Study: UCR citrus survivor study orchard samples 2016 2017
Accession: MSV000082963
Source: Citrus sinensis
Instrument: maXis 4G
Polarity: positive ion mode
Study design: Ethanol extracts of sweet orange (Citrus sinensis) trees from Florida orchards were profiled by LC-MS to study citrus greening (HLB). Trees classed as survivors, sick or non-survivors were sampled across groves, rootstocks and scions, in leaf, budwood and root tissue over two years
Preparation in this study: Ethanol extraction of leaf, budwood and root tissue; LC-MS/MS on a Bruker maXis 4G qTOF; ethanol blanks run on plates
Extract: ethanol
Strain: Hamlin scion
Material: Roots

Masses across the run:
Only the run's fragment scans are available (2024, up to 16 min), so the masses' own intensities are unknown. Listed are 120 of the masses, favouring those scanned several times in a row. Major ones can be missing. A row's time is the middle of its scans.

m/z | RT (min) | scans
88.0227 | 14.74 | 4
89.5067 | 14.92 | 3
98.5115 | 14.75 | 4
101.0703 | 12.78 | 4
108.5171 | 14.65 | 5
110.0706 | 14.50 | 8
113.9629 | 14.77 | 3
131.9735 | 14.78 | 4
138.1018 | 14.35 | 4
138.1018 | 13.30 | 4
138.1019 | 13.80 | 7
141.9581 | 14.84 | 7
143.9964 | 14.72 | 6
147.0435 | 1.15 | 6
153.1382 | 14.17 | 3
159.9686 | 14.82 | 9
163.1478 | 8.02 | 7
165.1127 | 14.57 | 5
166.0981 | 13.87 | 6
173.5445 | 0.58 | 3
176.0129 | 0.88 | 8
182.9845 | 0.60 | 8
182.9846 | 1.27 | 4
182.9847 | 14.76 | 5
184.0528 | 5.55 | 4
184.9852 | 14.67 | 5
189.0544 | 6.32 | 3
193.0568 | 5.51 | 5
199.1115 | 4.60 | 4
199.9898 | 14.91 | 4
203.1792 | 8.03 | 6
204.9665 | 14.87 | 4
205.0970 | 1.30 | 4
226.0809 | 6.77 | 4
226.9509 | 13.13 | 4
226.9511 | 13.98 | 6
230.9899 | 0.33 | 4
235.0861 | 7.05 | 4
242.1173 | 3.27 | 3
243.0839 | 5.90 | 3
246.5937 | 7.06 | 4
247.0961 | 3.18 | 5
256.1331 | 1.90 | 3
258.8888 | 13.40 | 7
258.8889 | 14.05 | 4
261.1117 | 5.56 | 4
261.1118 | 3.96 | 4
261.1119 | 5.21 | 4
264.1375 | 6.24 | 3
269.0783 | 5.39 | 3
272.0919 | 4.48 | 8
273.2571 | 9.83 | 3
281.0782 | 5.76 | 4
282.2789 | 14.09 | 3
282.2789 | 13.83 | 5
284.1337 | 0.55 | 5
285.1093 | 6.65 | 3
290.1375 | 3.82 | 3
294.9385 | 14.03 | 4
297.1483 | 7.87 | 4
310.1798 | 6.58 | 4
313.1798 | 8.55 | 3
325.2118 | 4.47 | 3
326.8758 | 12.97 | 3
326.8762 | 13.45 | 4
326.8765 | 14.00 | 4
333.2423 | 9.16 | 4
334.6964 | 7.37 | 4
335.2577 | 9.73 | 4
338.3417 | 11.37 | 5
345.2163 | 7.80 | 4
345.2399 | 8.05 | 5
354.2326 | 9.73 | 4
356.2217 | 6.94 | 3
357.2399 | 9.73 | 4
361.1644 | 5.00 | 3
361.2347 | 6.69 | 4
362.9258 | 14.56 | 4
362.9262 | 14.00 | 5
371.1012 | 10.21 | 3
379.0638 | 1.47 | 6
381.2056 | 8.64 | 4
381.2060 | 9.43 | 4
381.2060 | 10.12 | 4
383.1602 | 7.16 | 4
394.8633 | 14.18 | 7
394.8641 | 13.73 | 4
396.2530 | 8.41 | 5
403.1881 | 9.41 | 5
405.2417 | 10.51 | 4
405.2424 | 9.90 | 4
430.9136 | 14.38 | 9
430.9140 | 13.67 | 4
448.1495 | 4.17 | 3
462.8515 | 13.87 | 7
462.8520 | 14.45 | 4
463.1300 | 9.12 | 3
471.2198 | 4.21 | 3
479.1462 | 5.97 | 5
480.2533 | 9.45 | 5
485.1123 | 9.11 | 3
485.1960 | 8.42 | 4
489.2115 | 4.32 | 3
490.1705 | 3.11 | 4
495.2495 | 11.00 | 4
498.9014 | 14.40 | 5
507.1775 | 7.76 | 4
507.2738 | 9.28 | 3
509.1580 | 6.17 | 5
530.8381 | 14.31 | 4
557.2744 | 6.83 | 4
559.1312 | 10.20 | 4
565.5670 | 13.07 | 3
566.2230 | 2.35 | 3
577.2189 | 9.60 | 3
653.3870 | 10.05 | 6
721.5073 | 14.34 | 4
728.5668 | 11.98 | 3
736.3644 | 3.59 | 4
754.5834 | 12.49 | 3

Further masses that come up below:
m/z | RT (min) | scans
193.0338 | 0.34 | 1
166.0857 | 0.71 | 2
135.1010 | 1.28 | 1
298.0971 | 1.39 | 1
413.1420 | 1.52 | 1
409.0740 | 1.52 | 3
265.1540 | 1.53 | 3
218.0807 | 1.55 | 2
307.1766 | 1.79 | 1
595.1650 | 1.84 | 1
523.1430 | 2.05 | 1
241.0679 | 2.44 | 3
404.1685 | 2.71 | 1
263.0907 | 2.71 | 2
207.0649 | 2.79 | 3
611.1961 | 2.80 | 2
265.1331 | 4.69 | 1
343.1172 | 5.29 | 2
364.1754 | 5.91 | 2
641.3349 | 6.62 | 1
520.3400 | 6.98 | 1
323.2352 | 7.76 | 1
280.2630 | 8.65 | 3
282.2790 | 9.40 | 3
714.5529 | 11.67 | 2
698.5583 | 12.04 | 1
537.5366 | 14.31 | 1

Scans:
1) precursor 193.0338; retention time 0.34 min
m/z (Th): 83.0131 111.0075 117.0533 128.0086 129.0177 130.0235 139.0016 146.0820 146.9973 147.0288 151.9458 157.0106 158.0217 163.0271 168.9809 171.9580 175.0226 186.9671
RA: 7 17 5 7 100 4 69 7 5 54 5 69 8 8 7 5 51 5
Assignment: [M+H]+ of C6H8O7; best candidate, uncertain: Citric acid, O=C(O)CC(O)(CC(=O)O)C(=O)O.
Candidates for C6H8O7 [M+H]+, with the chance of each:
  0.61 Citric acid, O=C(O)CC(O)(CC(=O)O)C(=O)O
  0.05 Isocitric acid, O=C(O)CC(C(=O)O)C(O)C(=O)O
  0.04 2-(dioxiran-3-ylmethyl)-2-hydroxybutanedioic acid, O=C(O)CC(O)(CC1OO1)C(=O)O
  0.03 3,5,6-trihydroxy-4-oxooxane-2-carboxylic acid, O=C1C(O)C(O)OC(C(=O)O)C1O
  0.03 1-hydroxypropane-1,1,3-tricarboxylic acid, O=C(O)CCC(O)(C(=O)O)C(=O)O
  0.24 other
Annotated peaks:
  83.0131 C4H3O2+
  111.0075 C5H3O3+
  129.0177 C5H5O4+ (CH2O2 + H2O lost)
  147.0288 C5H7O5+ (CH2O2 lost)
  175.0226 C6H7O6+ (H2O lost)

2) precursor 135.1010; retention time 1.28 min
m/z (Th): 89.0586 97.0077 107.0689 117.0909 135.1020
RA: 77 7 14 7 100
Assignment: Likely 2-(2-Ethoxyethoxy)ethanol, CCOCCOCCO (C6H14O3, [M+H]+). Class: Organooxygen compounds.
Candidates for C6H14O3 [M+H]+, with the chance of each:
  0.79 2-(2-Ethoxyethoxy)ethanol, CCOCCOCCO
  0.21 other
Annotated peaks:
  89.0586 C4H9O2+ (C2H6O lost)
  107.0689 C4H11O3+ (C2H4 lost)
  117.0909 C6H13O2+ (H2O lost)
  135.1020 C6H15O3+ (precursor)

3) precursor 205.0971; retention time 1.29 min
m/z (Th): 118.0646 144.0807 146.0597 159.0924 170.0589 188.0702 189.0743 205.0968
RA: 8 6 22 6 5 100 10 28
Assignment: C11H12N2O2, seen as [M+H]+. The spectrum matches Tryptophan, NC(Cc1c[nH]c2ccccc12)C(=O)O (MSI level 2). The spectrum does not separate it from O=C(O)CNCc1c[nH]c2ccccc12. Class: Indoles and derivatives.
Annotated peaks:
  118.0646 C8H8N+ (C3H5NO2 lost)
  144.0807 C10H10N+ (CH3NO2 lost)
  146.0597 C9H8NO+ (C2H5NO lost)
  159.0924 C10H11N2+ (CH2O2 lost)
  170.0589 C11H8NO+ (H2O + NH3 lost)
  188.0702 C11H10NO2+ (NH3 lost)
  205.0968 C11H13N2O2+ (precursor)

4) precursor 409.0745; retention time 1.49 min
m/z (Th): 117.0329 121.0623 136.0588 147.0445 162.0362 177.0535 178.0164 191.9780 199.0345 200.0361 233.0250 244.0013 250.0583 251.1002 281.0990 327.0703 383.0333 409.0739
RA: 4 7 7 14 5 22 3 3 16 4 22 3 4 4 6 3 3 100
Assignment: Likely O-Feruloylgalactaric acid, COc1cc(C=CC(=O)OC(C(=O)O)C(O)C(O)C(O)C(=O)O)ccc1O (C16H18O11, [M+Na]+). Class: Organooxygen compounds. A better scan would help confirm this.
Candidates for C16H18O11 [M+Na]+, with the chance of each:
  0.80 O-Feruloylgalactaric acid, COc1cc(C=CC(=O)OC(C(=O)O)C(O)C(O)C(O)C(=O)O)ccc1O
  0.20 other
Annotated peaks:
  117.0329 C8H5O+
  121.0623 C6H10NaO+
  147.0445 C9H7O2+ coumaroyl acylium
  177.0535 C10H9O3+ feruloyl acylium
  199.0345 C10H8NaO3+
  233.0250 C6H10NaO8+
  409.0739 C16H18NaO11+ (precursor)

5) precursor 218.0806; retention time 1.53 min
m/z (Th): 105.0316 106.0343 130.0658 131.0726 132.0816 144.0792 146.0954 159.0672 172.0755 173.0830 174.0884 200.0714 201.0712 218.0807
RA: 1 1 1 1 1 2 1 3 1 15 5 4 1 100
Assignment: [M+H]+ of C12H11NO3; best candidate, uncertain: 2-(1-methyl-4-oxoquinolin-2-yl)acetic acid, Cn1c(CC(=O)O)cc(=O)c2ccccc21. Class: Quinolines and derivatives.
Candidates for C12H11NO3 [M+H]+, with the chance of each:
  0.55 2-(1-methyl-4-oxoquinolin-2-yl)acetic acid, Cn1c(CC(=O)O)cc(=O)c2ccccc21
  0.06 2-(1-methyl-2-oxoquinolin-4-yl)acetic acid, Cn1c(=O)cc(CC(=O)O)c2ccccc21
  0.39 other
Annotated peaks:
  130.0658 C9H8N+ (C3H4O3 lost)
  132.0816 C9H10N+ (C3H2O3 lost)
  144.0792 C10H10N+ (C2H2O3 lost)
  146.0954 C10H12N+ (C2O3 lost)
  172.0755 C11H10NO+ (CH2O2 lost)
  200.0714 C12H10NO2+ (H2O lost)
  218.0807 C12H12NO3+ (precursor)

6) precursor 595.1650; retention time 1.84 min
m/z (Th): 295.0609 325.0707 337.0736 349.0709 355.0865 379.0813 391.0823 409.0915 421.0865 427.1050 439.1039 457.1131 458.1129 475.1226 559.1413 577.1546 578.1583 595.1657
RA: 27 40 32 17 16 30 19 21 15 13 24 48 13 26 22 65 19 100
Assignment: Neutral formula C27H30O15 ([M+H]+); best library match Vicenin 2, SMILES O=c1cc(-c2ccc(O)cc2)oc2c(C3OC(CO)C(O)C(O)C3O)c(O)c(C3OC(CO)C(O)C(O)C3O)c(O)c12. Ambiguous: 5,7-dihydroxy-3-(4-hydroxyphenyl)-6,8-bis[3,4,5-trihydroxy-6-(hydroxymethyl)oxan-2-yl]chromen-4-one (O=c1c(-c2ccc(O)cc2)coc2c(C3OC(CO)C(O)C(O)C3O)c(O)c(C3OC(CO)C(O)C(O)C3O)c(O)c12) fits too. (Phenylpropanoids and polyketides > Flavonoids).
Annotated peaks:
  295.0609 C17H11O5+
  325.0707 C18H13O6+
  337.0736 C12H17O11+
  355.0865 C12H19O12+
  391.0823 C15H19O12+
  427.1050 C15H23O14+
  439.1039 C16H23O14+
  457.1131 C23H21O10+
  475.1226 C23H23O11+
  559.1413 C27H27O13+ (2 H2O lost)
  577.1546 C27H29O14+ (H2O lost)
  595.1657 C27H31O15+ (precursor)

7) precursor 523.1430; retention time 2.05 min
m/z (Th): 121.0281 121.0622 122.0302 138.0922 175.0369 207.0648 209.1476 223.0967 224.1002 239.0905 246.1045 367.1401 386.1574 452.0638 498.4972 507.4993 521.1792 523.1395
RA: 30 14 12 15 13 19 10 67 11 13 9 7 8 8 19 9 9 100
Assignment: Tentatively COc1cc2ccc(=O)oc2cc1OC1OC(COC2OC(C)C(O)C(O)C2O)C(O)C(O)C1O or a related isomer (C22H28O13, [M+Na]+). A better scan would help confirm this.
Candidates for C22H28O13 [M+Na]+, with the chance of each:
  0.14 COc1cc2ccc(=O)oc2cc1OC1OC(COC2OC(C)C(O)C(O)C2O)C(O)C(O)C1O
  0.04 Cc1cc(=O)c2c(O)cc(OC3OC(C)C(OC4OC(CO)C(O)C(O)C4O)C(O)C3O)cc2o1
  0.04 COc1cc2ccc(=O)oc2cc1OC1OC(CO)C(O)C(O)C1OC1OC(C)C(O)C(O)C1O
  0.78 other
Annotated peaks:
  121.0281 C7H5O2+
  121.0622 C6H10NaO+
  207.0648 C11H11O4+
  223.0967 C12H15O4+
  239.0905 C12H15O5+
  367.1401 C18H23O8+
  523.1395 C22H28NaO13+ (precursor)

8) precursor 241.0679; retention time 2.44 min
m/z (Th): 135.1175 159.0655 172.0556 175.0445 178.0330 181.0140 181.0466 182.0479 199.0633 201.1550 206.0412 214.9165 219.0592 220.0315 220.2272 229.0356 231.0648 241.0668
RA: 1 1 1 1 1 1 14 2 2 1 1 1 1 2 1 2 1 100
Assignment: [M+Na]+ of C9H14O6; best candidate, uncertain: triacetin, CC(=O)OCC(COC(C)=O)OC(C)=O.
Candidates for C9H14O6 [M+Na]+, with the chance of each:
  0.57 triacetin, CC(=O)OCC(COC(C)=O)OC(C)=O
  0.43 other
Annotated peaks:
  159.0655 C7H11O4+ (C2H3NaO2 lost)
  181.0466 C7H10NaO4+ (C2H4O2 lost)
  241.0668 C9H14NaO6+ (precursor)

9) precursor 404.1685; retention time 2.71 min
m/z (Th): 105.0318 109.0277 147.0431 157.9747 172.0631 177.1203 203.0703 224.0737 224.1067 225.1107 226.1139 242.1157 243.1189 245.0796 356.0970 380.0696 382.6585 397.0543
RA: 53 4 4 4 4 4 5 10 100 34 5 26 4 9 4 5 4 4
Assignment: Tentatively O=C(NCC(OC1OC(CO)C(O)C(O)C1O)c1ccccc1)c1ccccc1 or a related isomer (C21H25NO7, [M+H]+).
Annotated peaks:
  105.0318 C7H5O+
  147.0431 C9H7O2+
  203.0703 C12H11O3+
  224.1067 C15H14NO+
  242.1157 C15H16NO2+
  245.0796 C14H13O4+

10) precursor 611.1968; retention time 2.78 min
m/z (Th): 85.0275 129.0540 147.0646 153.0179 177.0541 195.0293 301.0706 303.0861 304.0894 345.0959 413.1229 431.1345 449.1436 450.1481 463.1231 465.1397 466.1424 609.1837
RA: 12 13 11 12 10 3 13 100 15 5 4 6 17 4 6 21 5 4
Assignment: [M+H]+ of C28H34O15. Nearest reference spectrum Hesperidin, COc1ccc(C2CC(=O)c3c(O)cc(OC4OC(COC5OC(C)C(O)C(O)C5O)C(O)C(O)C4O)cc3O2)cc1O; the fit is partial, so an isomer is as likely. The spectrum does not separate it from 7-[(2-O-alpha-L-Rhamnopyranosyl-beta-D-glucopyranosyl)oxy]-4',5-dihydroxy-3'-methoxyflavanone (COc1cc(C2CC(=O)c3c(O)cc(OC4OC(CO)C(O)C(O)C4OC4OC(C)C(O)C(O)C4O)cc3O2)ccc1O). (Phenylpropanoids and polyketides / Flavonoids).
Annotated peaks:
  85.0275 C4H5O2+
  129.0540 C6H9O3+
  147.0646 C6H11O4+
  153.0179 C7H5O4+
  177.0541 C10H9O3+
  195.0293 C9H7O5+
  303.0861 C16H15O6+
  345.0959 C18H17O7+
  413.1229 C22H21O8+
  431.1345 C22H23O9+
  449.1436 C22H25O10+
  465.1397 C22H25O11+

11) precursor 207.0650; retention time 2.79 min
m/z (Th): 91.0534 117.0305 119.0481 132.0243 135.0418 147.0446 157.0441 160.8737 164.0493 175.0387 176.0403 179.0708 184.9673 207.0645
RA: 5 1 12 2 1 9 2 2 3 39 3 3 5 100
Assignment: Sinapic acid, COc1cc(C=CC(=O)O)cc(OC)c1O or a close isomer (C11H12O5, [M+H-H2O]+). Class: Cinnamic acids and derivatives.
Candidates for C11H12O5 [M+H-H2O]+, with the chance of each:
  0.41 Sinapic acid, COc1cc(C=CC(=O)O)cc(OC)c1O
  0.59 other
Annotated peaks:
  91.0534 C7H7+
  119.0481 C8H7O+ (C3H4O3 lost)
  147.0446 C9H7O2+ (C2H4O2 lost)
  175.0387 C10H7O3+ (CH4O lost)
  179.0708 C10H11O3+ (CO lost)
  207.0645 C11H11O4+ (precursor)

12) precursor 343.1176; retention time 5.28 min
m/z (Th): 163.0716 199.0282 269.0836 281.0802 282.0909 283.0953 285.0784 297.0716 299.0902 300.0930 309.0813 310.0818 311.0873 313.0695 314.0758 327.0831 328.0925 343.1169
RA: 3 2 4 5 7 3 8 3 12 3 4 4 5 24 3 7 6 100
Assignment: Scutellarein tetramethyl ether, COc1ccc(-c2cc(=O)c3c(OC)c(OC)c(OC)cc3o2)cc1 or a close isomer (C19H18O6, [M+H]+). Class: Flavonoids.
Candidates for C19H18O6 [M+H]+, with the chance of each:
  0.38 Scutellarein tetramethyl ether, COc1ccc(-c2cc(=O)c3c(OC)c(OC)c(OC)cc3o2)cc1
  0.03 2-(4-hydroxy-3-methylphenyl)-5,6,7-trimethoxychromen-4-one, COc1cc2oc(-c3ccc(O)c(C)c3)cc(=O)c2c(OC)c1OC
  0.59 other
Annotated peaks:
  281.0802 C17H13O4+ (C2H6O2 lost)
  299.0902 C17H15O5+ (C2H4O lost)
  313.0695 C17H13O6+ (C2H6 lost)
  327.0831 C18H15O6+ (CH4 lost)
  343.1169 C19H19O6+ (precursor)

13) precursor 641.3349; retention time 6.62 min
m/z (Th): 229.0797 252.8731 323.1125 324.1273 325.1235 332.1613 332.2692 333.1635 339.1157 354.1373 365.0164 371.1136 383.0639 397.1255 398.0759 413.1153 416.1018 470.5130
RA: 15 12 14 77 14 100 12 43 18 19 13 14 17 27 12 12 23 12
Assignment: Likely Hortiamide, CC(C)=CCOc1ccc(CCNC(=O)c2ccccc2)cc1 (C20H23NO2, [2M+Na]+). Class: Benzene and substituted derivatives. Another ion of the same compound would help confirm this.
Annotated peaks:
  323.1125 C20H16N2NaO+
  325.1235 C23H17O2+
  398.0759 C25H13NNaO3+
  413.1153 C27H18NaO3+

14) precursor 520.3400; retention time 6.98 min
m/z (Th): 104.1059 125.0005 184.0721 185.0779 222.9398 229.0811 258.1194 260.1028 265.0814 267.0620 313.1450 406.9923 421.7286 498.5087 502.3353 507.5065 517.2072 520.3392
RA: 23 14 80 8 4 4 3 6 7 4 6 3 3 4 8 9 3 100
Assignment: Level 3: LPC 18:2 | C26H50NO7P | [M+H]+.
Annotated peaks:
  104.1059 C5H14NO+
  125.0005 C2H6O4P+
  184.0721 C5H15NO4P+
  229.0811 C7H18O6P+
  260.1028 C11H19NO4P+
  265.0814 C10H18O6P+
  520.3392 C26H51NO7P+ (precursor)

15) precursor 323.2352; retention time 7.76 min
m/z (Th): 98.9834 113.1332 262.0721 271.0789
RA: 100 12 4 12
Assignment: [M+H]+ of C16H35O4P; best candidate, uncertain: Bis(2-ethylhexyl) phosphate, CCCCC(CC)COP(=O)(O)OCC(CC)CCCC. Class: Organic phosphoric acids and derivatives.
Candidates for C16H35O4P [M+H]+, with the chance of each:
  0.58 Bis(2-ethylhexyl) phosphate, CCCCC(CC)COP(=O)(O)OCC(CC)CCCC
  0.42 other
Annotated peaks:
  98.9834 H4O4P+
  113.1332 C8H17+

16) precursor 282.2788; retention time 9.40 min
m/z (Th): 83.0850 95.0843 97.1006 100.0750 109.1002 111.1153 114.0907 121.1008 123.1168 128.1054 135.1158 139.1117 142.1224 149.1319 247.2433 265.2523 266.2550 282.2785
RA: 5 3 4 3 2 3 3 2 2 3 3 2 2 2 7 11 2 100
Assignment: Tentatively the lipid FA 18:1 amide (C18H35NO, [M+H]+).
Annotated peaks:
  83.0850 C6H11+
  95.0843 C7H11+
  97.1006 C7H13+
  100.0750 C5H10NO+
  109.1002 C8H13+
  111.1153 C8H15+
  114.0907 C6H12NO+
  121.1008 C9H13+
  123.1168 C9H15+
  128.1054 C7H14NO+
  135.1158 C10H15+
  139.1117 C9H15O+
  142.1224 C8H16NO+
  149.1319 C11H17+
  247.2433 C18H31+ (H2O + NH3 lost)
  265.2523 C18H33O+ (NH3 lost)
  282.2785 C18H36NO+ (precursor)

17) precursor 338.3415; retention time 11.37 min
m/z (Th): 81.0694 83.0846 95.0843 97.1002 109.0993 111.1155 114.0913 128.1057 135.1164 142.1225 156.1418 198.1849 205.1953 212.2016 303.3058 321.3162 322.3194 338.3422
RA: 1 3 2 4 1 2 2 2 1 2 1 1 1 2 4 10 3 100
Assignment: FA 22:1 amide, C22H43NO, [M+H]+ (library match). Class: fatty acid amide.
Annotated peaks:
  81.0694 C6H9+
  83.0846 C6H11+
  95.0843 C7H11+
  97.1002 C7H13+
  111.1155 C8H15+
  114.0913 C6H12NO+
  128.1057 C7H14NO+
  135.1164 C10H15+
  142.1225 C8H16NO+
  198.1849 C12H24NO+
  212.2016 C13H26NO+
  303.3058 C22H39+ (H2O + NH3 lost)
  321.3162 C22H41O+ (NH3 lost)
  338.3422 C22H44NO+ (precursor)

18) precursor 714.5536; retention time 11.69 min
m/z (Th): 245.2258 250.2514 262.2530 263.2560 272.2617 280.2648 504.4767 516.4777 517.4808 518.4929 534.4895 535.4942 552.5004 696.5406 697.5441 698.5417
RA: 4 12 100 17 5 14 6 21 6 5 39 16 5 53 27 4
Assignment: Tentatively the lipid HexCer 34:2;O3 (C40H75NO9, [M+H]+).
Annotated peaks:
  245.2258 C18H29+
  250.2514 C17H32N+
  262.2530 C18H32N+
  280.2648 C18H34NO+
  504.4767 C33H62NO2+
  516.4777 C34H62NO2+
  518.4929 C34H64NO2+
  534.4895 C34H64NO3+
  552.5004 C34H66NO4+
  696.5406 C40H74NO8+ (H2O lost)

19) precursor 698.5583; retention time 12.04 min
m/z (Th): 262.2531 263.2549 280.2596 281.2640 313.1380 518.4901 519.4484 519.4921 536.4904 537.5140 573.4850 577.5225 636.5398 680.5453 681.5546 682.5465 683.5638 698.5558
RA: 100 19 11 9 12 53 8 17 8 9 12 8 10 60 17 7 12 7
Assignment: Tentatively the lipid HexCer 34:2;O2 (C40H75NO8, [M+H]+).
Annotated peaks:
  262.2531 C18H32N+
  518.4901 C34H64NO2+
  573.4850 C37H65O4+
  680.5453 C40H74NO7+ (H2O lost)
  698.5558 C40H76NO8+ (precursor)

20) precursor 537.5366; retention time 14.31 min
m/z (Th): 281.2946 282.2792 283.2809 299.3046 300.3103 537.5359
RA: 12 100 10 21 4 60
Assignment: Tentatively N-[2-(hexadecanoylamino)ethyl]hexadecanamide, CCCCCCCCCCCCCCCC(=O)NCCNC(=O)CCCCCCCCCCCCCCC or a related isomer (C34H68N2O2, [M+H]+). Class: Fatty Acyls.
Annotated peaks:
  281.2946 C18H37N2+
  282.2792 C18H36NO+
  299.3046 C18H39N2O+
  537.5359 C34H69N2O2+ (precursor)

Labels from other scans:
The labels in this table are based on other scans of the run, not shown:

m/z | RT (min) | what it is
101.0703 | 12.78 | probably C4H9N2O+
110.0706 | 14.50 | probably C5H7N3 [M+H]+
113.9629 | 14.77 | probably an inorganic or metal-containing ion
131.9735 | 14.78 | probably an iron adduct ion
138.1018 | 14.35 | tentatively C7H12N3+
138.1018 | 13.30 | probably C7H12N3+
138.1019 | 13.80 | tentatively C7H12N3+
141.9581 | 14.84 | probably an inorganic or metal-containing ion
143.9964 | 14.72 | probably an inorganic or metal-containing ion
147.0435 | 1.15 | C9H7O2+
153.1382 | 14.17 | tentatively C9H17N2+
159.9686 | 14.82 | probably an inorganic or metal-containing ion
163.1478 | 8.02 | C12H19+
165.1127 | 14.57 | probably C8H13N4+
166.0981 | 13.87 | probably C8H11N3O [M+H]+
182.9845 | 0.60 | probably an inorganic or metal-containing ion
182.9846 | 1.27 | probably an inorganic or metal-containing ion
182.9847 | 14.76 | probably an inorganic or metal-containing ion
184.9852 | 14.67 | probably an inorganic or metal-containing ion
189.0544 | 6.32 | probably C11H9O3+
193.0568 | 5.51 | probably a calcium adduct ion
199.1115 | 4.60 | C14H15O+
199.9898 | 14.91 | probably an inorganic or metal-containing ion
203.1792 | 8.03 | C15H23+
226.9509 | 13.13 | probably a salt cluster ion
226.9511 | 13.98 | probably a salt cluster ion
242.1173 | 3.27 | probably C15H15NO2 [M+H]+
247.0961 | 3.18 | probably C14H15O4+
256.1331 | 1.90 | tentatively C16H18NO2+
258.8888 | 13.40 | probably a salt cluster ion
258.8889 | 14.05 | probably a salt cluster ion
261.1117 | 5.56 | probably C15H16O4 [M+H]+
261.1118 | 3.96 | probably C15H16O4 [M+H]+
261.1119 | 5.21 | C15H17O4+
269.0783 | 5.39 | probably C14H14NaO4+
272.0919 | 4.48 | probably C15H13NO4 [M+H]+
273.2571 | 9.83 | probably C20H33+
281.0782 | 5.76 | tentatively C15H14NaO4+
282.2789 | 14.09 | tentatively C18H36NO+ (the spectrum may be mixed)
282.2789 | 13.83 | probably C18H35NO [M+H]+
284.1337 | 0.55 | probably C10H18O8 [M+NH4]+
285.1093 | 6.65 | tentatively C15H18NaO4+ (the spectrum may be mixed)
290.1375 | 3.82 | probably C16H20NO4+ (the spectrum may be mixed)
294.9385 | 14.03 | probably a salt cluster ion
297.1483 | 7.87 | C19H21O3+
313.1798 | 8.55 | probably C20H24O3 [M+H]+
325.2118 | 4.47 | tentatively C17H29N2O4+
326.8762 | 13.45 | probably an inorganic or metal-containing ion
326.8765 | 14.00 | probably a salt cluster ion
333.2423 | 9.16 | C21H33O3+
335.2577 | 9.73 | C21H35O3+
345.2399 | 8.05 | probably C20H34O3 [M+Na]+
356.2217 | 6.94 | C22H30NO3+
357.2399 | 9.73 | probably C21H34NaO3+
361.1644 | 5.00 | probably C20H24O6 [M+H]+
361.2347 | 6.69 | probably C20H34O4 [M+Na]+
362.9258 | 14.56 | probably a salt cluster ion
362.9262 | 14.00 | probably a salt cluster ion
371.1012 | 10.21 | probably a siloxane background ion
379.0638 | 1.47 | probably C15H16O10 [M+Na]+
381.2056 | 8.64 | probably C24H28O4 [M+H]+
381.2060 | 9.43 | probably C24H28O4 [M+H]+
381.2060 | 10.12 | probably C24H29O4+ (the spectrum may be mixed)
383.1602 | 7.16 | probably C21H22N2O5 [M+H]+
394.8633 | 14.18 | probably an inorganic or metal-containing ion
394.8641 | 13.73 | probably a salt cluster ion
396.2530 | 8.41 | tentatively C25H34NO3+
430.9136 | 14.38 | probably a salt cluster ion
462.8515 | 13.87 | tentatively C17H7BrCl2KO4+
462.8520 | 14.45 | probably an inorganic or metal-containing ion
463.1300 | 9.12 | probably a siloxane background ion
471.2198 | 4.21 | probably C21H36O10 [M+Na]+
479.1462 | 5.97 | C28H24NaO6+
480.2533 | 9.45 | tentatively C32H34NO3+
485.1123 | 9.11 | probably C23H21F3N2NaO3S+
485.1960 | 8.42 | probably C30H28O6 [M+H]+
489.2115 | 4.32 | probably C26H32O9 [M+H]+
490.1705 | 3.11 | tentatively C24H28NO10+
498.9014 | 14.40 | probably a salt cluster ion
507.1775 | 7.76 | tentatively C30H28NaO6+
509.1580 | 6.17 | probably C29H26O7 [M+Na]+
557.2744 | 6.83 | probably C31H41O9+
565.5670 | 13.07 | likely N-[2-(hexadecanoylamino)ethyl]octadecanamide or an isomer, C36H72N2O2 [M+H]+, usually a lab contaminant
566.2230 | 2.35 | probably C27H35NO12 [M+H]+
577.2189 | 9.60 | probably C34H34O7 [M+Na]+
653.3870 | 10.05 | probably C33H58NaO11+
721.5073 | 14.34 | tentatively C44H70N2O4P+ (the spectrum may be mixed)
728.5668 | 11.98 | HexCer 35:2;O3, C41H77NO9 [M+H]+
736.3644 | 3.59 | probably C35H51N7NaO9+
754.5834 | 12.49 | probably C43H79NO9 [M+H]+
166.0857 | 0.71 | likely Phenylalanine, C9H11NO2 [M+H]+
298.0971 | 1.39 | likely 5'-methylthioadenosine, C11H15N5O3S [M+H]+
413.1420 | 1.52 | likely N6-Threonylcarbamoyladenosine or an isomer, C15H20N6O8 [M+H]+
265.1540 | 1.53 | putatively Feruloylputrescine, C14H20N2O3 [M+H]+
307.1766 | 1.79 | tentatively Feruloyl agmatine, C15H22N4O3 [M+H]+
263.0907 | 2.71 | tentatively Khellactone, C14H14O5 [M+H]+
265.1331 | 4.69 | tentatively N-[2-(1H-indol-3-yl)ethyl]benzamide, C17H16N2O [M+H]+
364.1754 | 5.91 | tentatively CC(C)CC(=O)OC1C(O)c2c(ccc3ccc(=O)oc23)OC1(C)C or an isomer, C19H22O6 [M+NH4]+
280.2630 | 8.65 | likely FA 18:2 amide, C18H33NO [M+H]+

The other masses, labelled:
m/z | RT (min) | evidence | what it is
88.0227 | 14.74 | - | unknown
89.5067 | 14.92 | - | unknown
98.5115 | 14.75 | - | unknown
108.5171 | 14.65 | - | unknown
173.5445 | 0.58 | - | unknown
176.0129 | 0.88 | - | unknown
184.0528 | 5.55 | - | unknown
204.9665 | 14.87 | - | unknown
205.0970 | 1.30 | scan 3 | putatively Tryptophan or an isomer, C11H12N2O2 [M+H]+
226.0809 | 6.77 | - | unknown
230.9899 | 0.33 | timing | probably [M+K]+ of the molecule that gives 193.0338 (tentatively Citric acid)
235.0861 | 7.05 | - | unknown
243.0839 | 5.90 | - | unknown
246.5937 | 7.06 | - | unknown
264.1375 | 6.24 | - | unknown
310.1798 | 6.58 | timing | probably [M+H]+ of the molecule that gives 641.3349 (likely Hortiamide)
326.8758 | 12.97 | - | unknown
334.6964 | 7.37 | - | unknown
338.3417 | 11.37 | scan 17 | putatively FA 22:1 amide, C22H43NO [M+H]+, usually a lab contaminant
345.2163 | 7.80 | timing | probably [M+Na]+ of the molecule that gives 323.2352 (tentatively Bis(2-ethylhexyl) phosphate), usually a lab contaminant
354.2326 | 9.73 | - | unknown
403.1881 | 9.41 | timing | probably [M+Na]+ of the molecule that gives 381.2060 (C24H28O4)
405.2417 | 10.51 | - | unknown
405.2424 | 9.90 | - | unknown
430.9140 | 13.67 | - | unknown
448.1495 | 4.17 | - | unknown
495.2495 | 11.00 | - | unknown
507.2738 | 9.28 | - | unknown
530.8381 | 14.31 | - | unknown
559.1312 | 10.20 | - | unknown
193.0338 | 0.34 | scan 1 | tentatively Citric acid, C6H8O7 [M+H]+
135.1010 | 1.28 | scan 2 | likely 2-(2-Ethoxyethoxy)ethanol, C6H14O3 [M+H]+, usually a lab contaminant
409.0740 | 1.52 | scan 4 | likely O-Feruloylgalactaric acid, C16H18O11 [M+Na]+
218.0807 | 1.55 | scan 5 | tentatively 2-(1-methyl-4-oxoquinolin-2-yl)acetic acid, C12H11NO3 [M+H]+
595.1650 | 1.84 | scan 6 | putatively Vicenin 2 or an isomer, C27H30O15 [M+H]+
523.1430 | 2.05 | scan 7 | tentatively COc1cc2ccc(=O)oc2cc1OC1OC(COC2OC(C)C(O)C(O)C2O)C(O)C(O)C1O or an isomer, C22H28O13 [M+Na]+
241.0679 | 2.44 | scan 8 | tentatively triacetin, C9H14O6 [M+Na]+
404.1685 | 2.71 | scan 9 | tentatively O=C(NCC(OC1OC(CO)C(O)C(O)C1O)c1ccccc1)c1ccccc1 or an isomer, C21H25NO7 [M+H]+
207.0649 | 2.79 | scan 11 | Sinapic acid or an isomer, C11H12O5 [M+H-H2O]+
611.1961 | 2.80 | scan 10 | tentatively Hesperidin or an isomer, C28H34O15 [M+H]+
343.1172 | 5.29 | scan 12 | Scutellarein tetramethyl ether or an isomer, C19H18O6 [M+H]+
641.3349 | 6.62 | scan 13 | likely Hortiamide, C20H23NO2 [2M+Na]+
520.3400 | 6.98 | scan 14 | LPC 18:2, C26H50NO7P [M+H]+
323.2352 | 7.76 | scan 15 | tentatively Bis(2-ethylhexyl) phosphate, C16H35O4P [M+H]+, usually a lab contaminant
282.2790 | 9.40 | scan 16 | tentatively FA 18:1 amide, C18H35NO [M+H]+, usually a lab contaminant
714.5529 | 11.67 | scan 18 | tentatively HexCer 34:2;O3, C40H75NO9 [M+H]+
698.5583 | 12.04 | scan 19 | tentatively HexCer 34:2;O2, C40H75NO8 [M+H]+
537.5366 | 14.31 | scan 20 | tentatively N-[2-(hexadecanoylamino)ethyl]hexadecanamide or an isomer, C34H68N2O2 [M+H]+, usually a lab contaminant

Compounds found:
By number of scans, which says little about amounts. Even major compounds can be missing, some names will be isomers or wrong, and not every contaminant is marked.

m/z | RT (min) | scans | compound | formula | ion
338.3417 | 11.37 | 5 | putatively FA 22:1 amide, usually a lab contaminant | C22H43NO | [M+H]+
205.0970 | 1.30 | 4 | putatively Tryptophan or an isomer | C11H12N2O2 | [M+H]+
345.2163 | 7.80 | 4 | tentatively Bis(2-ethylhexyl) phosphate, usually a lab contaminant | C16H35O4P | probably [M+Na]+
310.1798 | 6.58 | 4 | likely Hortiamide | C20H23NO2 | probably [M+H]+
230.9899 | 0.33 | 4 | tentatively Citric acid | C6H8O7 | probably [M+K]+
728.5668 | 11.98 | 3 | HexCer 35:2;O3 | C41H77NO9 | [M+H]+
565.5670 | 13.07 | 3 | likely N-[2-(hexadecanoylamino)ethyl]octadecanamide or an isomer, usually a lab contaminant | C36H72N2O2 | [M+H]+
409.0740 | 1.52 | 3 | likely O-Feruloylgalactaric acid | C16H18O11 | [M+Na]+
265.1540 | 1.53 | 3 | putatively Feruloylputrescine | C14H20N2O3 | [M+H]+
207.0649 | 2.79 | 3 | Sinapic acid or an isomer | C11H12O5 | [M+H-H2O]+
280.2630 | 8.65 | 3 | likely FA 18:2 amide | C18H33NO | [M+H]+
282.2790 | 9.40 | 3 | tentatively FA 18:1 amide, usually a lab contaminant | C18H35NO | [M+H]+
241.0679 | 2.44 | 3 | tentatively triacetin | C9H14O6 | [M+Na]+
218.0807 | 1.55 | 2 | tentatively 2-(1-methyl-4-oxoquinolin-2-yl)acetic acid | C12H11NO3 | [M+H]+
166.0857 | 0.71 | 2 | likely Phenylalanine | C9H11NO2 | [M+H]+
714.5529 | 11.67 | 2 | tentatively HexCer 34:2;O3 | C40H75NO9 | [M+H]+
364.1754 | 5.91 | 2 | tentatively CC(C)CC(=O)OC1C(O)c2c(ccc3ccc(=O)oc23)OC1(C)C or an isomer | C19H22O6 | [M+NH4]+
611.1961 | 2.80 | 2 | tentatively Hesperidin or an isomer | C28H34O15 | [M+H]+
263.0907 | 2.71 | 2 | tentatively Khellactone | C14H14O5 | [M+H]+
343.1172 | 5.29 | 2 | Scutellarein tetramethyl ether or an isomer | C19H18O6 | [M+H]+
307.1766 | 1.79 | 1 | tentatively Feruloyl agmatine | C15H22N4O3 | [M+H]+
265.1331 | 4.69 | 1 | tentatively N-[2-(1H-indol-3-yl)ethyl]benzamide | C17H16N2O | [M+H]+
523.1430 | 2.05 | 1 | tentatively COc1cc2ccc(=O)oc2cc1OC1OC(COC2OC(C)C(O)C(O)C2O)C(O)C(O)C1O or an isomer | C22H28O13 | [M+Na]+
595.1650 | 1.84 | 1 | putatively Vicenin 2 or an isomer | C27H30O15 | [M+H]+
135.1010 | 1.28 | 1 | likely 2-(2-Ethoxyethoxy)ethanol, usually a lab contaminant | C6H14O3 | [M+H]+
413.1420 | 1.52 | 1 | likely N6-Threonylcarbamoyladenosine or an isomer | C15H20N6O8 | [M+H]+
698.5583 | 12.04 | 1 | tentatively HexCer 34:2;O2 | C40H75NO8 | [M+H]+
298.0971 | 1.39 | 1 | likely 5'-methylthioadenosine | C11H15N5O3S | [M+H]+
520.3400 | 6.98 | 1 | LPC 18:2 | C26H50NO7P | [M+H]+
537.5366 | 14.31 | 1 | tentatively N-[2-(hexadecanoylamino)ethyl]hexadecanamide or an isomer, usually a lab contaminant | C34H68N2O2 | [M+H]+
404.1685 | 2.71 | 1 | tentatively O=C(NCC(OC1OC(CO)C(O)C(O)C1O)c1ccccc1)c1ccccc1 or an isomer | C21H25NO7 | [M+H]+